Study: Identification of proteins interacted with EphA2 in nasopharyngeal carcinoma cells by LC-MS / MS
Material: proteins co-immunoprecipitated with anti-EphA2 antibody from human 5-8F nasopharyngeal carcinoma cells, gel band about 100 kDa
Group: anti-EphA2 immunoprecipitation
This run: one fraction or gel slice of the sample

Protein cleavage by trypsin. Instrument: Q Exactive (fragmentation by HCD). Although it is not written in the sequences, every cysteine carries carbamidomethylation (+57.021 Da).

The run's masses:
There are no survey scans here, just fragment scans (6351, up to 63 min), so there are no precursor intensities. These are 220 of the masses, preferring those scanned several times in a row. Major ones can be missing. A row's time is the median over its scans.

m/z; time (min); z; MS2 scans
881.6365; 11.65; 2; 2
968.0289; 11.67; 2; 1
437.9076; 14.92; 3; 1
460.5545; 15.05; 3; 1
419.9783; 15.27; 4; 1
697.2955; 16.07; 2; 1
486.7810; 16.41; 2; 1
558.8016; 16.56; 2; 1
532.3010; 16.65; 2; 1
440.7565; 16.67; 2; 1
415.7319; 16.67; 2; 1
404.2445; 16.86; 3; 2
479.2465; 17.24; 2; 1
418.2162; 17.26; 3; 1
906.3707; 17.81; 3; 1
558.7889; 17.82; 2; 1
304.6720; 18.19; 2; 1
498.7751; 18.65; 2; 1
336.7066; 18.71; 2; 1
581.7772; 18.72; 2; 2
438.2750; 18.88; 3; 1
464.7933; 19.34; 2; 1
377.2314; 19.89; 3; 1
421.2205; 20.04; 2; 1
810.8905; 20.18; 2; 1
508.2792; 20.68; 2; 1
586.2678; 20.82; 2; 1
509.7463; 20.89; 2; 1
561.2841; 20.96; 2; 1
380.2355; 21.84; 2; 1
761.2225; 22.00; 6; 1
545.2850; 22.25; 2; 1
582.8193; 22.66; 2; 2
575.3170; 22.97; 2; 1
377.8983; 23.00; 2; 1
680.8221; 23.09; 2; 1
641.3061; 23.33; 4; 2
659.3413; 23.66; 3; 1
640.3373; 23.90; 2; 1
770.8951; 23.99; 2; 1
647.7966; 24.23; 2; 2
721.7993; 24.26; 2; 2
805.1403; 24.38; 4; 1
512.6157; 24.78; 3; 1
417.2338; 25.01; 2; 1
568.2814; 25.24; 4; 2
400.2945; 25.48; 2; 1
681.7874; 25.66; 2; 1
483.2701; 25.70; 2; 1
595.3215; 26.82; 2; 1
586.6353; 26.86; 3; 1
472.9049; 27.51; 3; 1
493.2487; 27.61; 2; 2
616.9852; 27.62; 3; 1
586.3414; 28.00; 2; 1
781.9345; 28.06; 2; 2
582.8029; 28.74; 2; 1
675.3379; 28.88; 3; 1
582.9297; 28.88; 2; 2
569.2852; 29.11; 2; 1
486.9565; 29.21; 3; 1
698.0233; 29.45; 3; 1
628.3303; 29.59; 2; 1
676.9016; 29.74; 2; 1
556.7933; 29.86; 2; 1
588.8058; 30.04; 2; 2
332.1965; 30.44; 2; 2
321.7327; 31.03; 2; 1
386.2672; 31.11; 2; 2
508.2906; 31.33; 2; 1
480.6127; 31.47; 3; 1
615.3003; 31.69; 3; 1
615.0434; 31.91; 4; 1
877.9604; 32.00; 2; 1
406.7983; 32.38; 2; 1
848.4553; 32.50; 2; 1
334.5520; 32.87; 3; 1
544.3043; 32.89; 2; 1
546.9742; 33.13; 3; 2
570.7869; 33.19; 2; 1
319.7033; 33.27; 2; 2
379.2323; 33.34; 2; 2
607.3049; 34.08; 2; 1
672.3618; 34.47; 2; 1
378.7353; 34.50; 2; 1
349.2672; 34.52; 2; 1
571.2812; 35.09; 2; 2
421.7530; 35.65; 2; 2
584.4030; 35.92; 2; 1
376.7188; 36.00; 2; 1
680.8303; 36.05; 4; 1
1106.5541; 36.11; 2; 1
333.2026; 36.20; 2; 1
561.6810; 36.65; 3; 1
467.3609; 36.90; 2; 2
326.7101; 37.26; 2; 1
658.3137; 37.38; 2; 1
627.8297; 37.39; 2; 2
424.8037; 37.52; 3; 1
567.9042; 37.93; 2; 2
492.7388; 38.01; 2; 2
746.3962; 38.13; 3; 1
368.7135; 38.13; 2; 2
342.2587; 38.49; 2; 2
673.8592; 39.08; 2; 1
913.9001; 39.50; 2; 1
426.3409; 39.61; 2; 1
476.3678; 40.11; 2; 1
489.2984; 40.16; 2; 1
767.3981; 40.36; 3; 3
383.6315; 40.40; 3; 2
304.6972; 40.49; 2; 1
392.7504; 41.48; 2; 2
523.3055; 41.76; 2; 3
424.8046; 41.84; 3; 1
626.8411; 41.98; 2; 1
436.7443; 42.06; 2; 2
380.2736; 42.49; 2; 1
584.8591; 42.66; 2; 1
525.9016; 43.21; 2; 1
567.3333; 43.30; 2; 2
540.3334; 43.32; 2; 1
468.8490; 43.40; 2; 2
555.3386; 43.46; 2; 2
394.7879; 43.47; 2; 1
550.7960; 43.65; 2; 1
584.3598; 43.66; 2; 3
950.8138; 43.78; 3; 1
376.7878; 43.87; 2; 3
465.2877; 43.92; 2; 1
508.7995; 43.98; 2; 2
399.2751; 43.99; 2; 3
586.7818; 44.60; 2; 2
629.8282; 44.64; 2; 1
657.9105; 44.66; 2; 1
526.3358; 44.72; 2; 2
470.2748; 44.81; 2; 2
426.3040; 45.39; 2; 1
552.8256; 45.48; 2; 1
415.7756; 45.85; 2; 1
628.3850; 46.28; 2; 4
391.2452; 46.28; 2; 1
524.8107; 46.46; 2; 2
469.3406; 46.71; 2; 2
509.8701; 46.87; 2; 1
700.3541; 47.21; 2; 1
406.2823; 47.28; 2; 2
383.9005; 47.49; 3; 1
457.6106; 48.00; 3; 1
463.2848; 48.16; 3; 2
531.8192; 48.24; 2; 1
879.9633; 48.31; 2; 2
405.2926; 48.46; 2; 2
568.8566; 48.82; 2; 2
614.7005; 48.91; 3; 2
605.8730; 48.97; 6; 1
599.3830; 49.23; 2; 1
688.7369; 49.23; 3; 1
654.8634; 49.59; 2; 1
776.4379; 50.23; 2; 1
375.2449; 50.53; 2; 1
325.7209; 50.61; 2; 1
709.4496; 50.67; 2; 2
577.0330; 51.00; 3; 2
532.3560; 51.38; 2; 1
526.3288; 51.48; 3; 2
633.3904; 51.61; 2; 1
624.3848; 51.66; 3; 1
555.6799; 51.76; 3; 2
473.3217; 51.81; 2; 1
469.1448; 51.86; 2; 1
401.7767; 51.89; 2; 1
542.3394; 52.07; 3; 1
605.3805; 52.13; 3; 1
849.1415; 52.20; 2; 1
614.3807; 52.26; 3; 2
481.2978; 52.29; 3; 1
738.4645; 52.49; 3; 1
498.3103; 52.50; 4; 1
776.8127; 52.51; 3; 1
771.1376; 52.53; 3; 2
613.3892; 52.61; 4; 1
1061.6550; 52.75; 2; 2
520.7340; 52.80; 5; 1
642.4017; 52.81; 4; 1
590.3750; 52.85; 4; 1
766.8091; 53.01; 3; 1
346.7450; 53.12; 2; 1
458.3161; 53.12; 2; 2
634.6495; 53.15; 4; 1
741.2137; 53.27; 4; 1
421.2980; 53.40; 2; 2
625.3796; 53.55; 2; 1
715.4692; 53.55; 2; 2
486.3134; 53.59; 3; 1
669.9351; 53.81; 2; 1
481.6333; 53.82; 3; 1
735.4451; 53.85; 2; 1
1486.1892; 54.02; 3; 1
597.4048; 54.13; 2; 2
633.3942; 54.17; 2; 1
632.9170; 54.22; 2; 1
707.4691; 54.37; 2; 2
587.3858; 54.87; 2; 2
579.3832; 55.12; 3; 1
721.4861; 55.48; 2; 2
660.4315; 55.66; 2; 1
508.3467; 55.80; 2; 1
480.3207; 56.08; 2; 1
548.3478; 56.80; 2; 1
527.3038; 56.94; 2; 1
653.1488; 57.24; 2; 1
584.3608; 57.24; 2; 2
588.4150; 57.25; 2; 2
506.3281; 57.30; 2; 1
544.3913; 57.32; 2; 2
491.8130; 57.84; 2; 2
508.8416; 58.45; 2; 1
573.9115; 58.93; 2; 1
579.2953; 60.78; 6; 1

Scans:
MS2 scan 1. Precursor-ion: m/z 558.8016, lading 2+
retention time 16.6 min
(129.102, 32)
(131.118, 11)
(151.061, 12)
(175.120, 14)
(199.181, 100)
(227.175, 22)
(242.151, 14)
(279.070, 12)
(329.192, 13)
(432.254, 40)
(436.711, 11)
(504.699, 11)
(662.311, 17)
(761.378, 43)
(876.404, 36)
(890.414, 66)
Rank 1: LIEVDDERK, probability 99%
Source protein: Small ribosomal subunit protein eS6 (RPS6, P62753)
Ions assigned:
(129.102, 32) (y1-H2O)
(131.118, 11) (unassigned)
(151.061, 12) (unassigned)
(175.120, 14) (unassigned)
(199.181, 100) (a2)
(227.175, 22) (b2)
(242.151, 14) (unassigned)
(279.070, 12) (unassigned)
(329.192, 13) (unassigned)
(432.254, 40) (y3)
(436.711, 11) (y7-H2O 2+)
(504.699, 11) (unassigned)
(662.311, 17) (y5)
(761.378, 43) (y6)
(876.404, 36) (unassigned)
(890.414, 66) (y7)

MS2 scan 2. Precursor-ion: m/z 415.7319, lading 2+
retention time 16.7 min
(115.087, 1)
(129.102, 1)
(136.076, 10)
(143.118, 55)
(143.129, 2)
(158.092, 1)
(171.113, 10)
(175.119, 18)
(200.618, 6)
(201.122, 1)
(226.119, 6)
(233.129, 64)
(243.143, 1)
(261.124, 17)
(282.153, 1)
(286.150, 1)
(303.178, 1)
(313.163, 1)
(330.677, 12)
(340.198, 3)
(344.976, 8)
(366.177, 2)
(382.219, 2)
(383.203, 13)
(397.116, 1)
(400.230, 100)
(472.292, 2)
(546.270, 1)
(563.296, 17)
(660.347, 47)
Rank 1: AVPYPQR, probability 95%
Source protein: Beta-casein (CSN2, P02666, Bos taurus), a common contaminant
Ions assigned:
(115.087, 1) (unassigned)
(129.102, 1) (unassigned)
(136.076, 10) (Imm-Y)
(143.118, 55) (a2)
(143.129, 2) (unassigned)
(158.092, 1) (y1-NH3)
(171.113, 10) (b2)
(175.119, 18) (y1)
(200.618, 6) (unassigned)
(201.122, 1) (unassigned)
(226.119, 6) (internal PQ)
(233.129, 64) (internal PY-CO)
(243.143, 1) (unassigned)
(261.124, 17) (internal PY)
(282.153, 1) (y4 2+)
(286.150, 1) (y2-NH3)
(303.178, 1) (y2)
(313.163, 1) (unassigned)
(330.677, 12) (y5 2+)
(340.198, 3) (unassigned)
(344.976, 8) (unassigned)
(366.177, 2) (unassigned)
(382.219, 2) (y3-H2O)
(383.203, 13) (y3-NH3)
(397.116, 1) (unassigned)
(400.230, 100) (y3)
(472.292, 2) (unassigned)
(546.270, 1) (y4-NH3)
(563.296, 17) (y4)
(660.347, 47) (y5)

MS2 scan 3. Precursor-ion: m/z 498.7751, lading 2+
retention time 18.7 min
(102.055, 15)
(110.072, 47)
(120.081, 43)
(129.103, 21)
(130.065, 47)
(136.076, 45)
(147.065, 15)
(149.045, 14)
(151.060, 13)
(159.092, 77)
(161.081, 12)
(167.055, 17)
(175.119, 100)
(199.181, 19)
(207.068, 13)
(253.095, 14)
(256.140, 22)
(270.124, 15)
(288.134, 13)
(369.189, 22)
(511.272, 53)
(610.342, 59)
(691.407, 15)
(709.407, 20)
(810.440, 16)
Rank 1: WTVVHAGAR, probability 98%
Source protein: UL16-binding protein 3 (ULBP3, Q9BZM4)
Ions assigned:
(102.055, 15) (unassigned)
(110.072, 47) (Imm-H)
(120.081, 43) (unassigned)
(129.103, 21) (unassigned)
(130.065, 47) (unassigned)
(136.076, 45) (unassigned)
(147.065, 15) (unassigned)
(149.045, 14) (unassigned)
(151.060, 13) (unassigned)
(159.092, 77) (Imm-W)
(161.081, 12) (unassigned)
(167.055, 17) (unassigned)
(175.119, 100) (y1)
(199.181, 19) (unassigned)
(207.068, 13) (unassigned)
(253.095, 14) (unassigned)
(256.140, 22) (y5 2+)
(270.124, 15) (b2-H2O)
(288.134, 13) (b2)
(369.189, 22) (b3-H2O)
(511.272, 53) (y5)
(610.342, 59) (y6)
(691.407, 15) (unassigned)
(709.407, 20) (y7)
(810.440, 16) (unassigned)

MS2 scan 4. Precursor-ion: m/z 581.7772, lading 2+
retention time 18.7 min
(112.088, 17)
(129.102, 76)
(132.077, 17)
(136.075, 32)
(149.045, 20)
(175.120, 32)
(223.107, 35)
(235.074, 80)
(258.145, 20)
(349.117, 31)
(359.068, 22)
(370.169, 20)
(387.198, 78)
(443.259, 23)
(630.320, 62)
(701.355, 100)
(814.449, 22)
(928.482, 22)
Rank 1: M[Oxidation]SNLASGVPDR, probability 90%
Ions assigned:
(112.088, 17) (Imm-R-NH3)
(129.102, 76) (unassigned)
(132.077, 17) (unassigned)
(136.075, 32) (unassigned)
(149.045, 20) (unassigned)
(175.120, 32) (y1)
(223.107, 35) (unassigned)
(235.074, 80) (b2)
(258.145, 20) (unassigned)
(349.117, 31) (b3)
(359.068, 22) (unassigned)
(370.169, 20) (y3-NH3)
(387.198, 78) (y3)
(443.259, 23) (unassigned)
(630.320, 62) (y6)
(701.355, 100) (y7)
(814.449, 22) (unassigned)
(928.482, 22) (y9)

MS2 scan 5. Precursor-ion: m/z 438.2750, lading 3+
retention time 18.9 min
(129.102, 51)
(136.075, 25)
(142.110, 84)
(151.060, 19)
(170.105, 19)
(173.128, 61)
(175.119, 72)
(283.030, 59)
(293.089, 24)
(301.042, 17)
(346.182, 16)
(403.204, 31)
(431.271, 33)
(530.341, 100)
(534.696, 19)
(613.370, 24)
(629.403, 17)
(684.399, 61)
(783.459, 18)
Rank 1: IRELTAVVQKR, probability 99%
Source protein: Small ribosomal subunit protein uS3 (RPS3, P23396)
Ions assigned:
(129.102, 51) (unassigned)
(136.075, 25) (unassigned)
(142.110, 84) (unassigned)
(151.060, 19) (unassigned)
(170.105, 19) (unassigned)
(173.128, 61) (unassigned)
(175.119, 72) (y1)
(283.030, 59) (unassigned)
(293.089, 24) (unassigned)
(301.042, 17) (unassigned)
(346.182, 16) (unassigned)
(403.204, 31) (unassigned)
(431.271, 33) (y3)
(530.341, 100) (y4)
(534.696, 19) (unassigned)
(613.370, 24) (b5)
(629.403, 17) (y5)
(684.399, 61) (b6)
(783.459, 18) (b7)

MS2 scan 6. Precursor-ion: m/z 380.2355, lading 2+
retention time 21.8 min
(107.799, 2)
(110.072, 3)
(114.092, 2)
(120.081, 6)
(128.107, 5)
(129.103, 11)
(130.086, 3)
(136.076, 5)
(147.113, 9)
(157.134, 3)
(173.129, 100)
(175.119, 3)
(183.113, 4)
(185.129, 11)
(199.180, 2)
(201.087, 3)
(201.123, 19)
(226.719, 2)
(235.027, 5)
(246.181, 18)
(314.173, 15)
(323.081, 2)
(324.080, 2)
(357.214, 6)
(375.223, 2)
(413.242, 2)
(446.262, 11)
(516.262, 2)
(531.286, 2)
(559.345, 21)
Rank 1: VTIAEVK, probability 98%
Source protein: Transcription factor AP-2-delta (TFAP2D, Q7Z6R9)
Ions assigned:
(107.799, 2) (unassigned)
(110.072, 3) (unassigned)
(114.092, 2) (unassigned)
(120.081, 6) (unassigned)
(128.107, 5) (unassigned)
(129.103, 11) (y1-H2O)
(130.086, 3) (y1-NH3)
(136.076, 5) (unassigned)
(147.113, 9) (y1)
(157.134, 3) (internal IA-CO)
(173.129, 100) (a2)
(175.119, 3) (unassigned)
(183.113, 4) (b2-H2O)
(185.129, 11) (internal IA)
(199.180, 2) (unassigned)
(201.087, 3) (internal AE)
(201.123, 19) (b2)
(226.719, 2) (unassigned)
(235.027, 5) (unassigned)
(246.181, 18) (y2)
(314.173, 15) (internal IAE)
(323.081, 2) (unassigned)
(324.080, 2) (unassigned)
(357.214, 6) (y3-H2O)
(375.223, 2) (y3)
(413.242, 2) (internal IAEV)
(446.262, 11) (y4)
(516.262, 2) (unassigned)
(531.286, 2) (unassigned)
(559.345, 21) (y5)

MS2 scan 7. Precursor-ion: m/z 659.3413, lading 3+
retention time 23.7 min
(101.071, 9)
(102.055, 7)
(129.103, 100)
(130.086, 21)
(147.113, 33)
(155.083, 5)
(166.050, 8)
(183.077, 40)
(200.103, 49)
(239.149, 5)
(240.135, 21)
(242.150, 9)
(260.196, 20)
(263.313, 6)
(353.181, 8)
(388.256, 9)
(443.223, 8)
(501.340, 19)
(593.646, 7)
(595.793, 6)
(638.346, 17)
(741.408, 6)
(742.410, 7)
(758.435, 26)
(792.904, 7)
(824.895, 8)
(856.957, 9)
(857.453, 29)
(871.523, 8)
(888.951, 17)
Rank 1: AQKDEEKM[Oxidation]EIQEIQLK, probability 99%
Source protein: Isoform 2 of Tropomyosin alpha-1 chain (TPM1, P09493-2) (or a close relative)
Ions assigned:
(101.071, 9) (Imm-Q)
(102.055, 7) (Imm-E)
(129.103, 100) (y1-H2O)
(130.086, 21) (y1-NH3)
(147.113, 33) (y1)
(155.083, 5) (unassigned)
(166.050, 8) (unassigned)
(183.077, 40) (b2-NH3)
(200.103, 49) (b2)
(239.149, 5) (unassigned)
(240.135, 21) (unassigned)
(242.150, 9) (internal IQ)
(260.196, 20) (y2)
(263.313, 6) (unassigned)
(353.181, 8) (unassigned)
(388.256, 9) (y3)
(443.223, 8) (b4)
(501.340, 19) (y4)
(593.646, 7) (unassigned)
(595.793, 6) (unassigned)
(638.346, 17) (y10 2+)
(741.408, 6) (y6-NH3)
(742.410, 7) (unassigned)
(758.435, 26) (y6)
(792.904, 7) (y13-CH4SO 2+)
(824.895, 8) (y13 2+)
(856.957, 9) (y14-CH4SO 2+)
(857.453, 29) (unassigned)
(871.523, 8) (y7)
(888.951, 17) (y14 2+)

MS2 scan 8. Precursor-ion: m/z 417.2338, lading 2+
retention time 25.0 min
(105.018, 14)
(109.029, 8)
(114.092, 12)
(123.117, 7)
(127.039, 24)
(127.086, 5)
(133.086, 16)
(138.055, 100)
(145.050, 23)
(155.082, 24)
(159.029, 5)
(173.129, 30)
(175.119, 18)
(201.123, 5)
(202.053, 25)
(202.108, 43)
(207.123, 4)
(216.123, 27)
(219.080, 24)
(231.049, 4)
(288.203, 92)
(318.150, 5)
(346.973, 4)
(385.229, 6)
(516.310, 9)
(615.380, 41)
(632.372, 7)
Rank 1: AM[Oxidation]VLDLR, probability 95%
Source protein: Proteasome activator complex subunit 2 (PSME2, Q9UL46)
Ions assigned:
(105.018, 14) (unassigned)
(109.029, 8) (unassigned)
(114.092, 12) (unassigned)
(123.117, 7) (unassigned)
(127.039, 24) (unassigned)
(127.086, 5) (unassigned)
(133.086, 16) (unassigned)
(138.055, 100) (unassigned)
(145.050, 23) (unassigned)
(155.082, 24) (b2-CH4SO)
(159.029, 5) (unassigned)
(173.129, 30) (unassigned)
(175.119, 18) (y1)
(201.123, 5) (unassigned)
(202.053, 25) (unassigned)
(202.108, 43) (unassigned)
(207.123, 4) (unassigned)
(216.123, 27) (unassigned)
(219.080, 24) (b2)
(231.049, 4) (unassigned)
(288.203, 92) (y2)
(318.150, 5) (b3)
(346.973, 4) (unassigned)
(385.229, 6) (prec-CH4SO 2+)
(516.310, 9) (y4)
(615.380, 41) (y5)
(632.372, 7) (unassigned)

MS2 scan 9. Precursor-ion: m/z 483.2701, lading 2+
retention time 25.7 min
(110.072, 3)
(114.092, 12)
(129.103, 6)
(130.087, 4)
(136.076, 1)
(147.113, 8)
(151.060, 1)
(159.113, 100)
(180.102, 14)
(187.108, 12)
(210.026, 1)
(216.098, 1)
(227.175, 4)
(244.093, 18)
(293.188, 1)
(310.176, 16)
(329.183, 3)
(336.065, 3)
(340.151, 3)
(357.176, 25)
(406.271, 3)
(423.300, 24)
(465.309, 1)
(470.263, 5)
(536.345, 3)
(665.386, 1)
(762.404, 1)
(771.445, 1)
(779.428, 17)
Rank 1: SVNELIYK, probability 99%
Source protein: Large ribosomal subunit protein uL30 (RPL7, P18124)
Ions assigned:
(110.072, 3) (unassigned)
(114.092, 12) (unassigned)
(129.103, 6) (y1-H2O)
(130.087, 4) (y1-NH3)
(136.076, 1) (Imm-Y)
(147.113, 8) (y1)
(151.060, 1) (unassigned)
(159.113, 100) (a2)
(180.102, 14) (unassigned)
(187.108, 12) (b2)
(210.026, 1) (unassigned)
(216.098, 1) (internal NE-CO)
(227.175, 4) (internal LI)
(244.093, 18) (internal NE)
(293.188, 1) (unassigned)
(310.176, 16) (y2)
(329.183, 3) (unassigned)
(336.065, 3) (unassigned)
(340.151, 3) (unassigned)
(357.176, 25) (internal NEL)
(406.271, 3) (unassigned)
(423.300, 24) (unassigned)
(465.309, 1) (unassigned)
(470.263, 5) (internal NELI)
(536.345, 3) (y4)
(665.386, 1) (y5)
(762.404, 1) (y6-NH3)
(771.445, 1) (unassigned)
(779.428, 17) (y6)

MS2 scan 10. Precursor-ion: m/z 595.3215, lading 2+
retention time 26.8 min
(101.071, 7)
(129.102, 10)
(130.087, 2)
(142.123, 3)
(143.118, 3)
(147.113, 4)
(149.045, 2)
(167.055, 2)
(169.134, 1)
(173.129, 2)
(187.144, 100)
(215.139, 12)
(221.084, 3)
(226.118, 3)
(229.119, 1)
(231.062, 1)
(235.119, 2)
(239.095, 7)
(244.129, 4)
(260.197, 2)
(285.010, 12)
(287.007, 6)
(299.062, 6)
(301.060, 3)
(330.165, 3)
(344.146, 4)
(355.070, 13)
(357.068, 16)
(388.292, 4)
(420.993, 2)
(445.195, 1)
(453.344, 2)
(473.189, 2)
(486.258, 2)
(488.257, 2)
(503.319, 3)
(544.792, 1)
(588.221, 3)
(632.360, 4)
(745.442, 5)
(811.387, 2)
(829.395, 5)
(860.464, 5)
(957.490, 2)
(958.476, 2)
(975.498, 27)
Rank 1: TIDDLEDKLK, probability 99%
Source protein: Isoform 2 of Tropomyosin alpha-3 chain (TPM3, P06753-2)
Ions assigned:
(101.071, 7) (unassigned)
(129.102, 10) (y1-H2O)
(130.087, 2) (y1-NH3)
(142.123, 3) (unassigned)
(143.118, 3) (unassigned)
(147.113, 4) (y1)
(149.045, 2) (unassigned)
(167.055, 2) (unassigned)
(169.134, 1) (unassigned)
(173.129, 2) (unassigned)
(187.144, 100) (a2)
(215.139, 12) (b2)
(221.084, 3) (unassigned)
(226.118, 3) (unassigned)
(229.119, 1) (internal ID)
(231.062, 1) (internal DD)
(235.119, 2) (unassigned)
(239.095, 7) (unassigned)
(244.129, 4) (internal DK)
(260.197, 2) (y2)
(285.010, 12) (unassigned)
(287.007, 6) (unassigned)
(299.062, 6) (unassigned)
(301.060, 3) (unassigned)
(330.165, 3) (b3)
(344.146, 4) (internal IDD)
(355.070, 13) (unassigned)
(357.068, 16) (unassigned)
(388.292, 4) (y3)
(420.993, 2) (unassigned)
(445.195, 1) (b4)
(453.344, 2) (unassigned)
(473.189, 2) (internal DDLE)
(486.258, 2) (internal LEDK)
(488.257, 2) (y8 2+)
(503.319, 3) (y4)
(544.792, 1) (y9 2+)
(588.221, 3) (unassigned)
(632.360, 4) (y5)
(745.442, 5) (y6)
(811.387, 2) (unassigned)
(829.395, 5) (unassigned)
(860.464, 5) (y7)
(957.490, 2) (y8-H2O)
(958.476, 2) (y8-NH3)
(975.498, 27) (y8)

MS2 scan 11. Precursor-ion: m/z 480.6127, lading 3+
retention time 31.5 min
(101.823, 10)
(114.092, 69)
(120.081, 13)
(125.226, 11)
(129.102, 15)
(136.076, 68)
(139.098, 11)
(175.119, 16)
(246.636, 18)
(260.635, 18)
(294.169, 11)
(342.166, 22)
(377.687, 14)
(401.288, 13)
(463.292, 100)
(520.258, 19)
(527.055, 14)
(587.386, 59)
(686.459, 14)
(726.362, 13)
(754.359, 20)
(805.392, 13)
Rank 1: RHPEYAVSVLLR, probability 99%
Source protein: Albumin (ALB, P02769, Bos taurus), a common contaminant
Ions assigned:
(101.823, 10) (unassigned)
(114.092, 69) (unassigned)
(120.081, 13) (unassigned)
(125.226, 11) (unassigned)
(129.102, 15) (unassigned)
(136.076, 68) (Imm-Y)
(139.098, 11) (unassigned)
(175.119, 16) (y1)
(246.636, 18) (unassigned)
(260.635, 18) (b4 2+)
(294.169, 11) (b2)
(342.166, 22) (b5 2+)
(377.687, 14) (b6 2+)
(401.288, 13) (y3)
(463.292, 100) (unassigned)
(520.258, 19) (b4)
(527.055, 14) (unassigned)
(587.386, 59) (y5)
(686.459, 14) (y6)
(726.362, 13) (unassigned)
(754.359, 20) (b6)
(805.392, 13) (unassigned)

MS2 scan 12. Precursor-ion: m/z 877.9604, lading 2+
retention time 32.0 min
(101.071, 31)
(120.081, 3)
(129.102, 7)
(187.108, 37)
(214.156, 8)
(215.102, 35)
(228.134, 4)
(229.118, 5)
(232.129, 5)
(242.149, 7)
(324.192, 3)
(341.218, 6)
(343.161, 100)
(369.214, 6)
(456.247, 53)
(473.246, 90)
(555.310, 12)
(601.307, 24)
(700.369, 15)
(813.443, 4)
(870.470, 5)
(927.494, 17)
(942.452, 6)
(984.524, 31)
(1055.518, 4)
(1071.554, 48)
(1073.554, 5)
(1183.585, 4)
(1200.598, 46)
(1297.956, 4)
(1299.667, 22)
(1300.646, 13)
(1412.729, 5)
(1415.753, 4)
Rank 1: GEVGLLDNSGGVIYAYK, probability 90%
Source protein: Peroxisomal sarcosine oxidase (PIPOX, Q9P0Z9)
Ions assigned:
(101.071, 31) (unassigned)
(120.081, 3) (unassigned)
(129.102, 7) (y1-H2O)
(187.108, 37) (unassigned)
(214.156, 8) (unassigned)
(215.102, 35) (unassigned)
(228.134, 4) (unassigned)
(229.118, 5) (unassigned)
(232.129, 5) (unassigned)
(242.149, 7) (unassigned)
(324.192, 3) (unassigned)
(341.218, 6) (unassigned)
(343.161, 100) (b4)
(369.214, 6) (unassigned)
(456.247, 53) (b5)
(473.246, 90) (unassigned)
(555.310, 12) (unassigned)
(601.307, 24) (unassigned)
(700.369, 15) (unassigned)
(813.443, 4) (y7)
(870.470, 5) (y8)
(927.494, 17) (unassigned)
(942.452, 6) (b10)
(984.524, 31) (unassigned)
(1055.518, 4) (unassigned)
(1071.554, 48) (y10)
(1073.554, 5) (unassigned)
(1183.585, 4) (unassigned)
(1200.598, 46) (unassigned)
(1297.956, 4) (unassigned)
(1299.667, 22) (y12)
(1300.646, 13) (unassigned)
(1412.729, 5) (y13)
(1415.753, 4) (unassigned)

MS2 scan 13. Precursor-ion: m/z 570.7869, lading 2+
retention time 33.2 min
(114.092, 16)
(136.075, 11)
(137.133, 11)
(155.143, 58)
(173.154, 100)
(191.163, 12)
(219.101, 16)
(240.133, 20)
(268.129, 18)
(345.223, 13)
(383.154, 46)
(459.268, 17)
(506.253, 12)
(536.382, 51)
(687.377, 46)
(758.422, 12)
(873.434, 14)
Rank 1: [Gln->pyro-Glu]-QGVDADINGLR, probability 99%
Source protein: Keratin, type I cytoskeletal 9 (KRT9, P35527) (or a close relative), a common contaminant
Ions assigned:
(114.092, 16) (unassigned)
(136.075, 11) (unassigned)
(137.133, 11) (unassigned)
(155.143, 58) (unassigned)
(173.154, 100) (unassigned)
(191.163, 12) (unassigned)
(219.101, 16) (unassigned)
(240.133, 20) (a3)
(268.129, 18) (b3)
(345.223, 13) (y3)
(383.154, 46) (b4)
(459.268, 17) (y4)
(506.253, 12) (unassigned)
(536.382, 51) (unassigned)
(687.377, 46) (y6)
(758.422, 12) (y7)
(873.434, 14) (y8)

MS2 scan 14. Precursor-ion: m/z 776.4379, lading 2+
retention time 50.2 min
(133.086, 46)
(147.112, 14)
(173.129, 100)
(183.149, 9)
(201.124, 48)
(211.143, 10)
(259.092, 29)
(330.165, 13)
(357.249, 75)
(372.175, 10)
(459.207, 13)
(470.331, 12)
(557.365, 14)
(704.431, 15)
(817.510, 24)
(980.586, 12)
Rank 1: SLEEIYLFSLPIK, probability 99%
Source protein: Small ribosomal subunit protein uS5 (RPS2, P15880)
Ions assigned:
(133.086, 46) (unassigned)
(147.112, 14) (y1)
(173.129, 100) (a2)
(183.149, 9) (internal LP-CO)
(201.124, 48) (b2)
(211.143, 10) (internal LP)
(259.092, 29) (internal EE)
(330.165, 13) (b3)
(357.249, 75) (y3)
(372.175, 10) (internal LEE)
(459.207, 13) (b4)
(470.331, 12) (y4)
(557.365, 14) (y5)
(704.431, 15) (y6)
(817.510, 24) (y7)
(980.586, 12) (y8)

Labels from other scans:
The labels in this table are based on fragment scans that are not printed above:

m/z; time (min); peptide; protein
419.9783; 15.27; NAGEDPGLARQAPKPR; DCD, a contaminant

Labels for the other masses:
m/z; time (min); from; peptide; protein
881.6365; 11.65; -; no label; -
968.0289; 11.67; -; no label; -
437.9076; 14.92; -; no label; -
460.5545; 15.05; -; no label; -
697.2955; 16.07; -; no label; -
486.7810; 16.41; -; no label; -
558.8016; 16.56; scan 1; LIEVDDERK; RPS6
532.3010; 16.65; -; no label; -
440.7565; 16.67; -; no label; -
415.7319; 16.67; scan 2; AVPYPQR; CSN2 of Bos taurus, a contaminant
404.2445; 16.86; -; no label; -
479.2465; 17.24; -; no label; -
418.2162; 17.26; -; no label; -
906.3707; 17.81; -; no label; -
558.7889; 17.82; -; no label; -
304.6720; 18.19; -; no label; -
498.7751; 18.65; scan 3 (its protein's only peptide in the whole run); WTVVHAGAR; ULBP3 (rests on one peptide)
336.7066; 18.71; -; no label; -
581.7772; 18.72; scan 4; M[Oxidation]SNLASGVPDR; -
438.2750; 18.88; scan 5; IRELTAVVQKR; RPS3
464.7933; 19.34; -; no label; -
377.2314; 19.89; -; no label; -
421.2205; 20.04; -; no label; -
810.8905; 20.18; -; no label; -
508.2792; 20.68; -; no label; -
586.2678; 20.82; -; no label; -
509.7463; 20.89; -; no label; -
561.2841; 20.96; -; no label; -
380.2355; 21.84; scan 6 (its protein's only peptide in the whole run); VTIAEVK; TFAP2D (rests on one peptide)
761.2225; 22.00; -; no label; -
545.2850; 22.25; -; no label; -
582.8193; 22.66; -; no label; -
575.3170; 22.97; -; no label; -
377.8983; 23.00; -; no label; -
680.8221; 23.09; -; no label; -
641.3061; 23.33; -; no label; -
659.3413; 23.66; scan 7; AQKDEEKM[Oxidation]EIQEIQLK; TPM1 (or a close relative)
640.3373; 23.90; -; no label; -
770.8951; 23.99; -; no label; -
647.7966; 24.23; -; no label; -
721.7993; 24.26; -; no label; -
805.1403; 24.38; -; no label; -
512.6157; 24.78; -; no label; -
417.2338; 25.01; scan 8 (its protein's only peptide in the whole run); AM[Oxidation]VLDLR; PSME2 (rests on one peptide)
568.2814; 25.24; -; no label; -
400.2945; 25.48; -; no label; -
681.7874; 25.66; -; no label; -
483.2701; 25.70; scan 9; SVNELIYK; RPL7
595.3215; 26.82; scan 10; TIDDLEDKLK; TPM3
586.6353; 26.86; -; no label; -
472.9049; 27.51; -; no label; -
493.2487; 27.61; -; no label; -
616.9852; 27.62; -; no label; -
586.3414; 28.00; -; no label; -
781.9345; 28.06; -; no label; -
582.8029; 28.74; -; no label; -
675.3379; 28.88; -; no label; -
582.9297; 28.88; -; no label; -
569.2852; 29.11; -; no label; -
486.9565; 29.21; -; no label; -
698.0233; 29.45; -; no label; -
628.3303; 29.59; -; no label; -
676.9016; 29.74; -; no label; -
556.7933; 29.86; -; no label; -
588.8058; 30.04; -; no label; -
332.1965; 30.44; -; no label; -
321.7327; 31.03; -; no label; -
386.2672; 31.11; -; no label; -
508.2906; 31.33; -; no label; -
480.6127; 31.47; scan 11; RHPEYAVSVLLR; ALB of Bos taurus, a contaminant
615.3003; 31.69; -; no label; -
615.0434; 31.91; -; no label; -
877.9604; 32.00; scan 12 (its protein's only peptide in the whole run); GEVGLLDNSGGVIYAYK; PIPOX (rests on one peptide)
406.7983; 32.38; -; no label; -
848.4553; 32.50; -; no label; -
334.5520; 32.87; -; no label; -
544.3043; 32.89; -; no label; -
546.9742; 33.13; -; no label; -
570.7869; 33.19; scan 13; [Gln->pyro-Glu]-QGVDADINGLR; KRT9 (or a close relative), a contaminant
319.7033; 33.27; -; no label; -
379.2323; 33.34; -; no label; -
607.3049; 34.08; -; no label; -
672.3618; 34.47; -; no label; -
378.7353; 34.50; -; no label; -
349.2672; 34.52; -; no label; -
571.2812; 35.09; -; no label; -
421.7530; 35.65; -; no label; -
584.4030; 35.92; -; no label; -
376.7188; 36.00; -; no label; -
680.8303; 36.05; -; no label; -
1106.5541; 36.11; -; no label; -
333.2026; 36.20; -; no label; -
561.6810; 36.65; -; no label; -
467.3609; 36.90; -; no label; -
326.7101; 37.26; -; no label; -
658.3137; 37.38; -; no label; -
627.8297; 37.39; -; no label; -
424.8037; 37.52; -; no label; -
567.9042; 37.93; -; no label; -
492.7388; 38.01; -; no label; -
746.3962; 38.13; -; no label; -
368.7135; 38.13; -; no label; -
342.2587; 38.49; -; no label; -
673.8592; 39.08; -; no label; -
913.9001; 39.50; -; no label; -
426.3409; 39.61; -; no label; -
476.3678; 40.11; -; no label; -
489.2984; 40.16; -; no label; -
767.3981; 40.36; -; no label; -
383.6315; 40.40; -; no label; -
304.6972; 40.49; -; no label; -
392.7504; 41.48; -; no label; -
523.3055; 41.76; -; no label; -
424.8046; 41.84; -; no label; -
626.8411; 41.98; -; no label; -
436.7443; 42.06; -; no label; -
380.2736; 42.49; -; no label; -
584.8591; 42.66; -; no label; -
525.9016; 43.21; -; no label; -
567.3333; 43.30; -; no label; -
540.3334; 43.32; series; likely a PEG-type polymer or detergent, one of a series with steps of C2H4O; -
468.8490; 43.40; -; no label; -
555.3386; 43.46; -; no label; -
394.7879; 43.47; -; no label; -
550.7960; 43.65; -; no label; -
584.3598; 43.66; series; likely a PEG-type polymer or detergent, one of a series with steps of C2H4O; -
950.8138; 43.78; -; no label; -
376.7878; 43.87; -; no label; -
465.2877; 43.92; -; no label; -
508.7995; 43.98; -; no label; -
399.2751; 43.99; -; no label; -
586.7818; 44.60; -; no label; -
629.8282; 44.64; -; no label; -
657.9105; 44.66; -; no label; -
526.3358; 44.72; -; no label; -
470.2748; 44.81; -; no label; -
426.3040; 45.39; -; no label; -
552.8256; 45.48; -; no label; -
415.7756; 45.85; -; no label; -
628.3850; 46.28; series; likely a PEG-type polymer or detergent, one of a series with steps of C2H4O; -
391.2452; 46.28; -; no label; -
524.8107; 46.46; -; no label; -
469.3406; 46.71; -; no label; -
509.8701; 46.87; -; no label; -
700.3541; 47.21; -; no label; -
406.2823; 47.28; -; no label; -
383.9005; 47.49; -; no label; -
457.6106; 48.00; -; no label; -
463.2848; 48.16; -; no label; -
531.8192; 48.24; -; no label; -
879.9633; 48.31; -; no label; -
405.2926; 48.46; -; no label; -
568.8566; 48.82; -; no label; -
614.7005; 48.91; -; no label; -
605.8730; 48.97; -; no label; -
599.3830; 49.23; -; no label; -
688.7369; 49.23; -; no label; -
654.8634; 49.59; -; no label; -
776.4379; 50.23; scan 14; SLEEIYLFSLPIK; RPS2
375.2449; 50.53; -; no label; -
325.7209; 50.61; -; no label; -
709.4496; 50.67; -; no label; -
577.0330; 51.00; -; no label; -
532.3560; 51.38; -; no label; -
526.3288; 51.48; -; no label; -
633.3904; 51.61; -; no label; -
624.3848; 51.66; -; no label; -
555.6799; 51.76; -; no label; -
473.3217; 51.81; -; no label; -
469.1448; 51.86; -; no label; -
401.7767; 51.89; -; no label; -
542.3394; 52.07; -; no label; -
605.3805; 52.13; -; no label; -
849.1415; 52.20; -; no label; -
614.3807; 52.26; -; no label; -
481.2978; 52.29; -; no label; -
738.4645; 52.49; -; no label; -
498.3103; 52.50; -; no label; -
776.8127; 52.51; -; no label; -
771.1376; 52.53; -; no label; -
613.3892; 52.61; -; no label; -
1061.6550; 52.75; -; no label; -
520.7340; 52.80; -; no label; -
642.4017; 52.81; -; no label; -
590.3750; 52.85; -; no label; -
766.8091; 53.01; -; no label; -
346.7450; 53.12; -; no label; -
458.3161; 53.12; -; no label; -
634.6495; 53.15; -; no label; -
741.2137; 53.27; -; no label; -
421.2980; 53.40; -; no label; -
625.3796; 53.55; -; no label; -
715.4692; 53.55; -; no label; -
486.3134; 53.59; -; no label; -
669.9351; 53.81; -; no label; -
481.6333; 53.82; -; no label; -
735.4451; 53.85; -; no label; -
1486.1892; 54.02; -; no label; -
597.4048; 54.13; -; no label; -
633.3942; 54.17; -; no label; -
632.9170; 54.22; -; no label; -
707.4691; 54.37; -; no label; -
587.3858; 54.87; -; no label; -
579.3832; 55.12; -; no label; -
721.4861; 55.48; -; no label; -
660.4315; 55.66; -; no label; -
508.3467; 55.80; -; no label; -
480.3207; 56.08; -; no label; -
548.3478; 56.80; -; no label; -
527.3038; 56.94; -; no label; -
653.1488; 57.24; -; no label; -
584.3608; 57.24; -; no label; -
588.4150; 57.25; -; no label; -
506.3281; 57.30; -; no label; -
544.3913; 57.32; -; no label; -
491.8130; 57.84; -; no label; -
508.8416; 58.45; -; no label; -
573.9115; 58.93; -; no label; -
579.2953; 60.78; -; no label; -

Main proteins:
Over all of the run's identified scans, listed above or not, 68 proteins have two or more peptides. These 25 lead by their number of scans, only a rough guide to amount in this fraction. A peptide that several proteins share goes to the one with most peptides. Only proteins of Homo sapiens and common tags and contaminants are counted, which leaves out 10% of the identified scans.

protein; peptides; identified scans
Keratin, type II cytoskeletal 1 (KRT1, P04264), a common contaminant; 28; 39
Keratin, type I cytoskeletal 9 (KRT9, P35527), a common contaminant; 16; 24
Trypsin (P00761, Sus scrofa), a common contaminant; 8; 24
Keratin, type I cytoskeletal 10 (KRT10, P13645), a common contaminant; 16; 17
Albumin (ALB, P02769, Bos taurus), a common contaminant; 16; 17
Small ribosomal subunit protein uS3 (RPS3, P23396); 14; 15
Keratin, type II cytoskeletal 2 epidermal (KRT2, P35908), a common contaminant; 12; 14
Isoform 2 of Tropomyosin alpha-3 chain (TPM3, P06753-2); 12; 14
Annexin A1 (ANXA1, P04083); 11; 12
Keratin, type I cytoskeletal 14 (KRT14, P02533), a common contaminant; 9; 10
Small ribosomal subunit protein uS5 (RPS2, P15880); 9; 10
Isoform 2 of Tropomyosin alpha-1 chain (TPM1, P09493-2) (or a close relative); 9; 10
Large ribosomal subunit protein uL30 (RPL7, P18124); 8; 10
Keratin, type II cytoskeletal 6C (KRT6C, P48668) (or a close relative), a common contaminant; 8; 10
Small ribosomal subunit protein eS4, X isoform (RPS4X, P62701); 8; 10
Actin, cytoplasmic 2 (ACTG1, P63261); 8; 9
Elongation factor 1-alpha 1 (EEF1A1, P68104) (or a close relative); 6; 9
Small ribosomal subunit protein eS1 (RPS3A, P61247); 8; 8
Keratin, type II cytoskeletal 5 (KRT5, P13647), a common contaminant; 6; 7
F-actin-capping protein subunit beta (CAPZB, P47756); 6; 7
Eukaryotic initiation factor 4A-I (EIF4A1, P60842); 6; 6
Glyceraldehyde-3-phosphate dehydrogenase (GAPDH, P04406); 6; 6
Small ribosomal subunit protein eS6 (RPS6, P62753); 6; 6
Large ribosomal subunit protein uL2 (RPL8, P62917); 5; 6
ADP/ATP translocase 2 (SLC25A5, P05141); 5; 6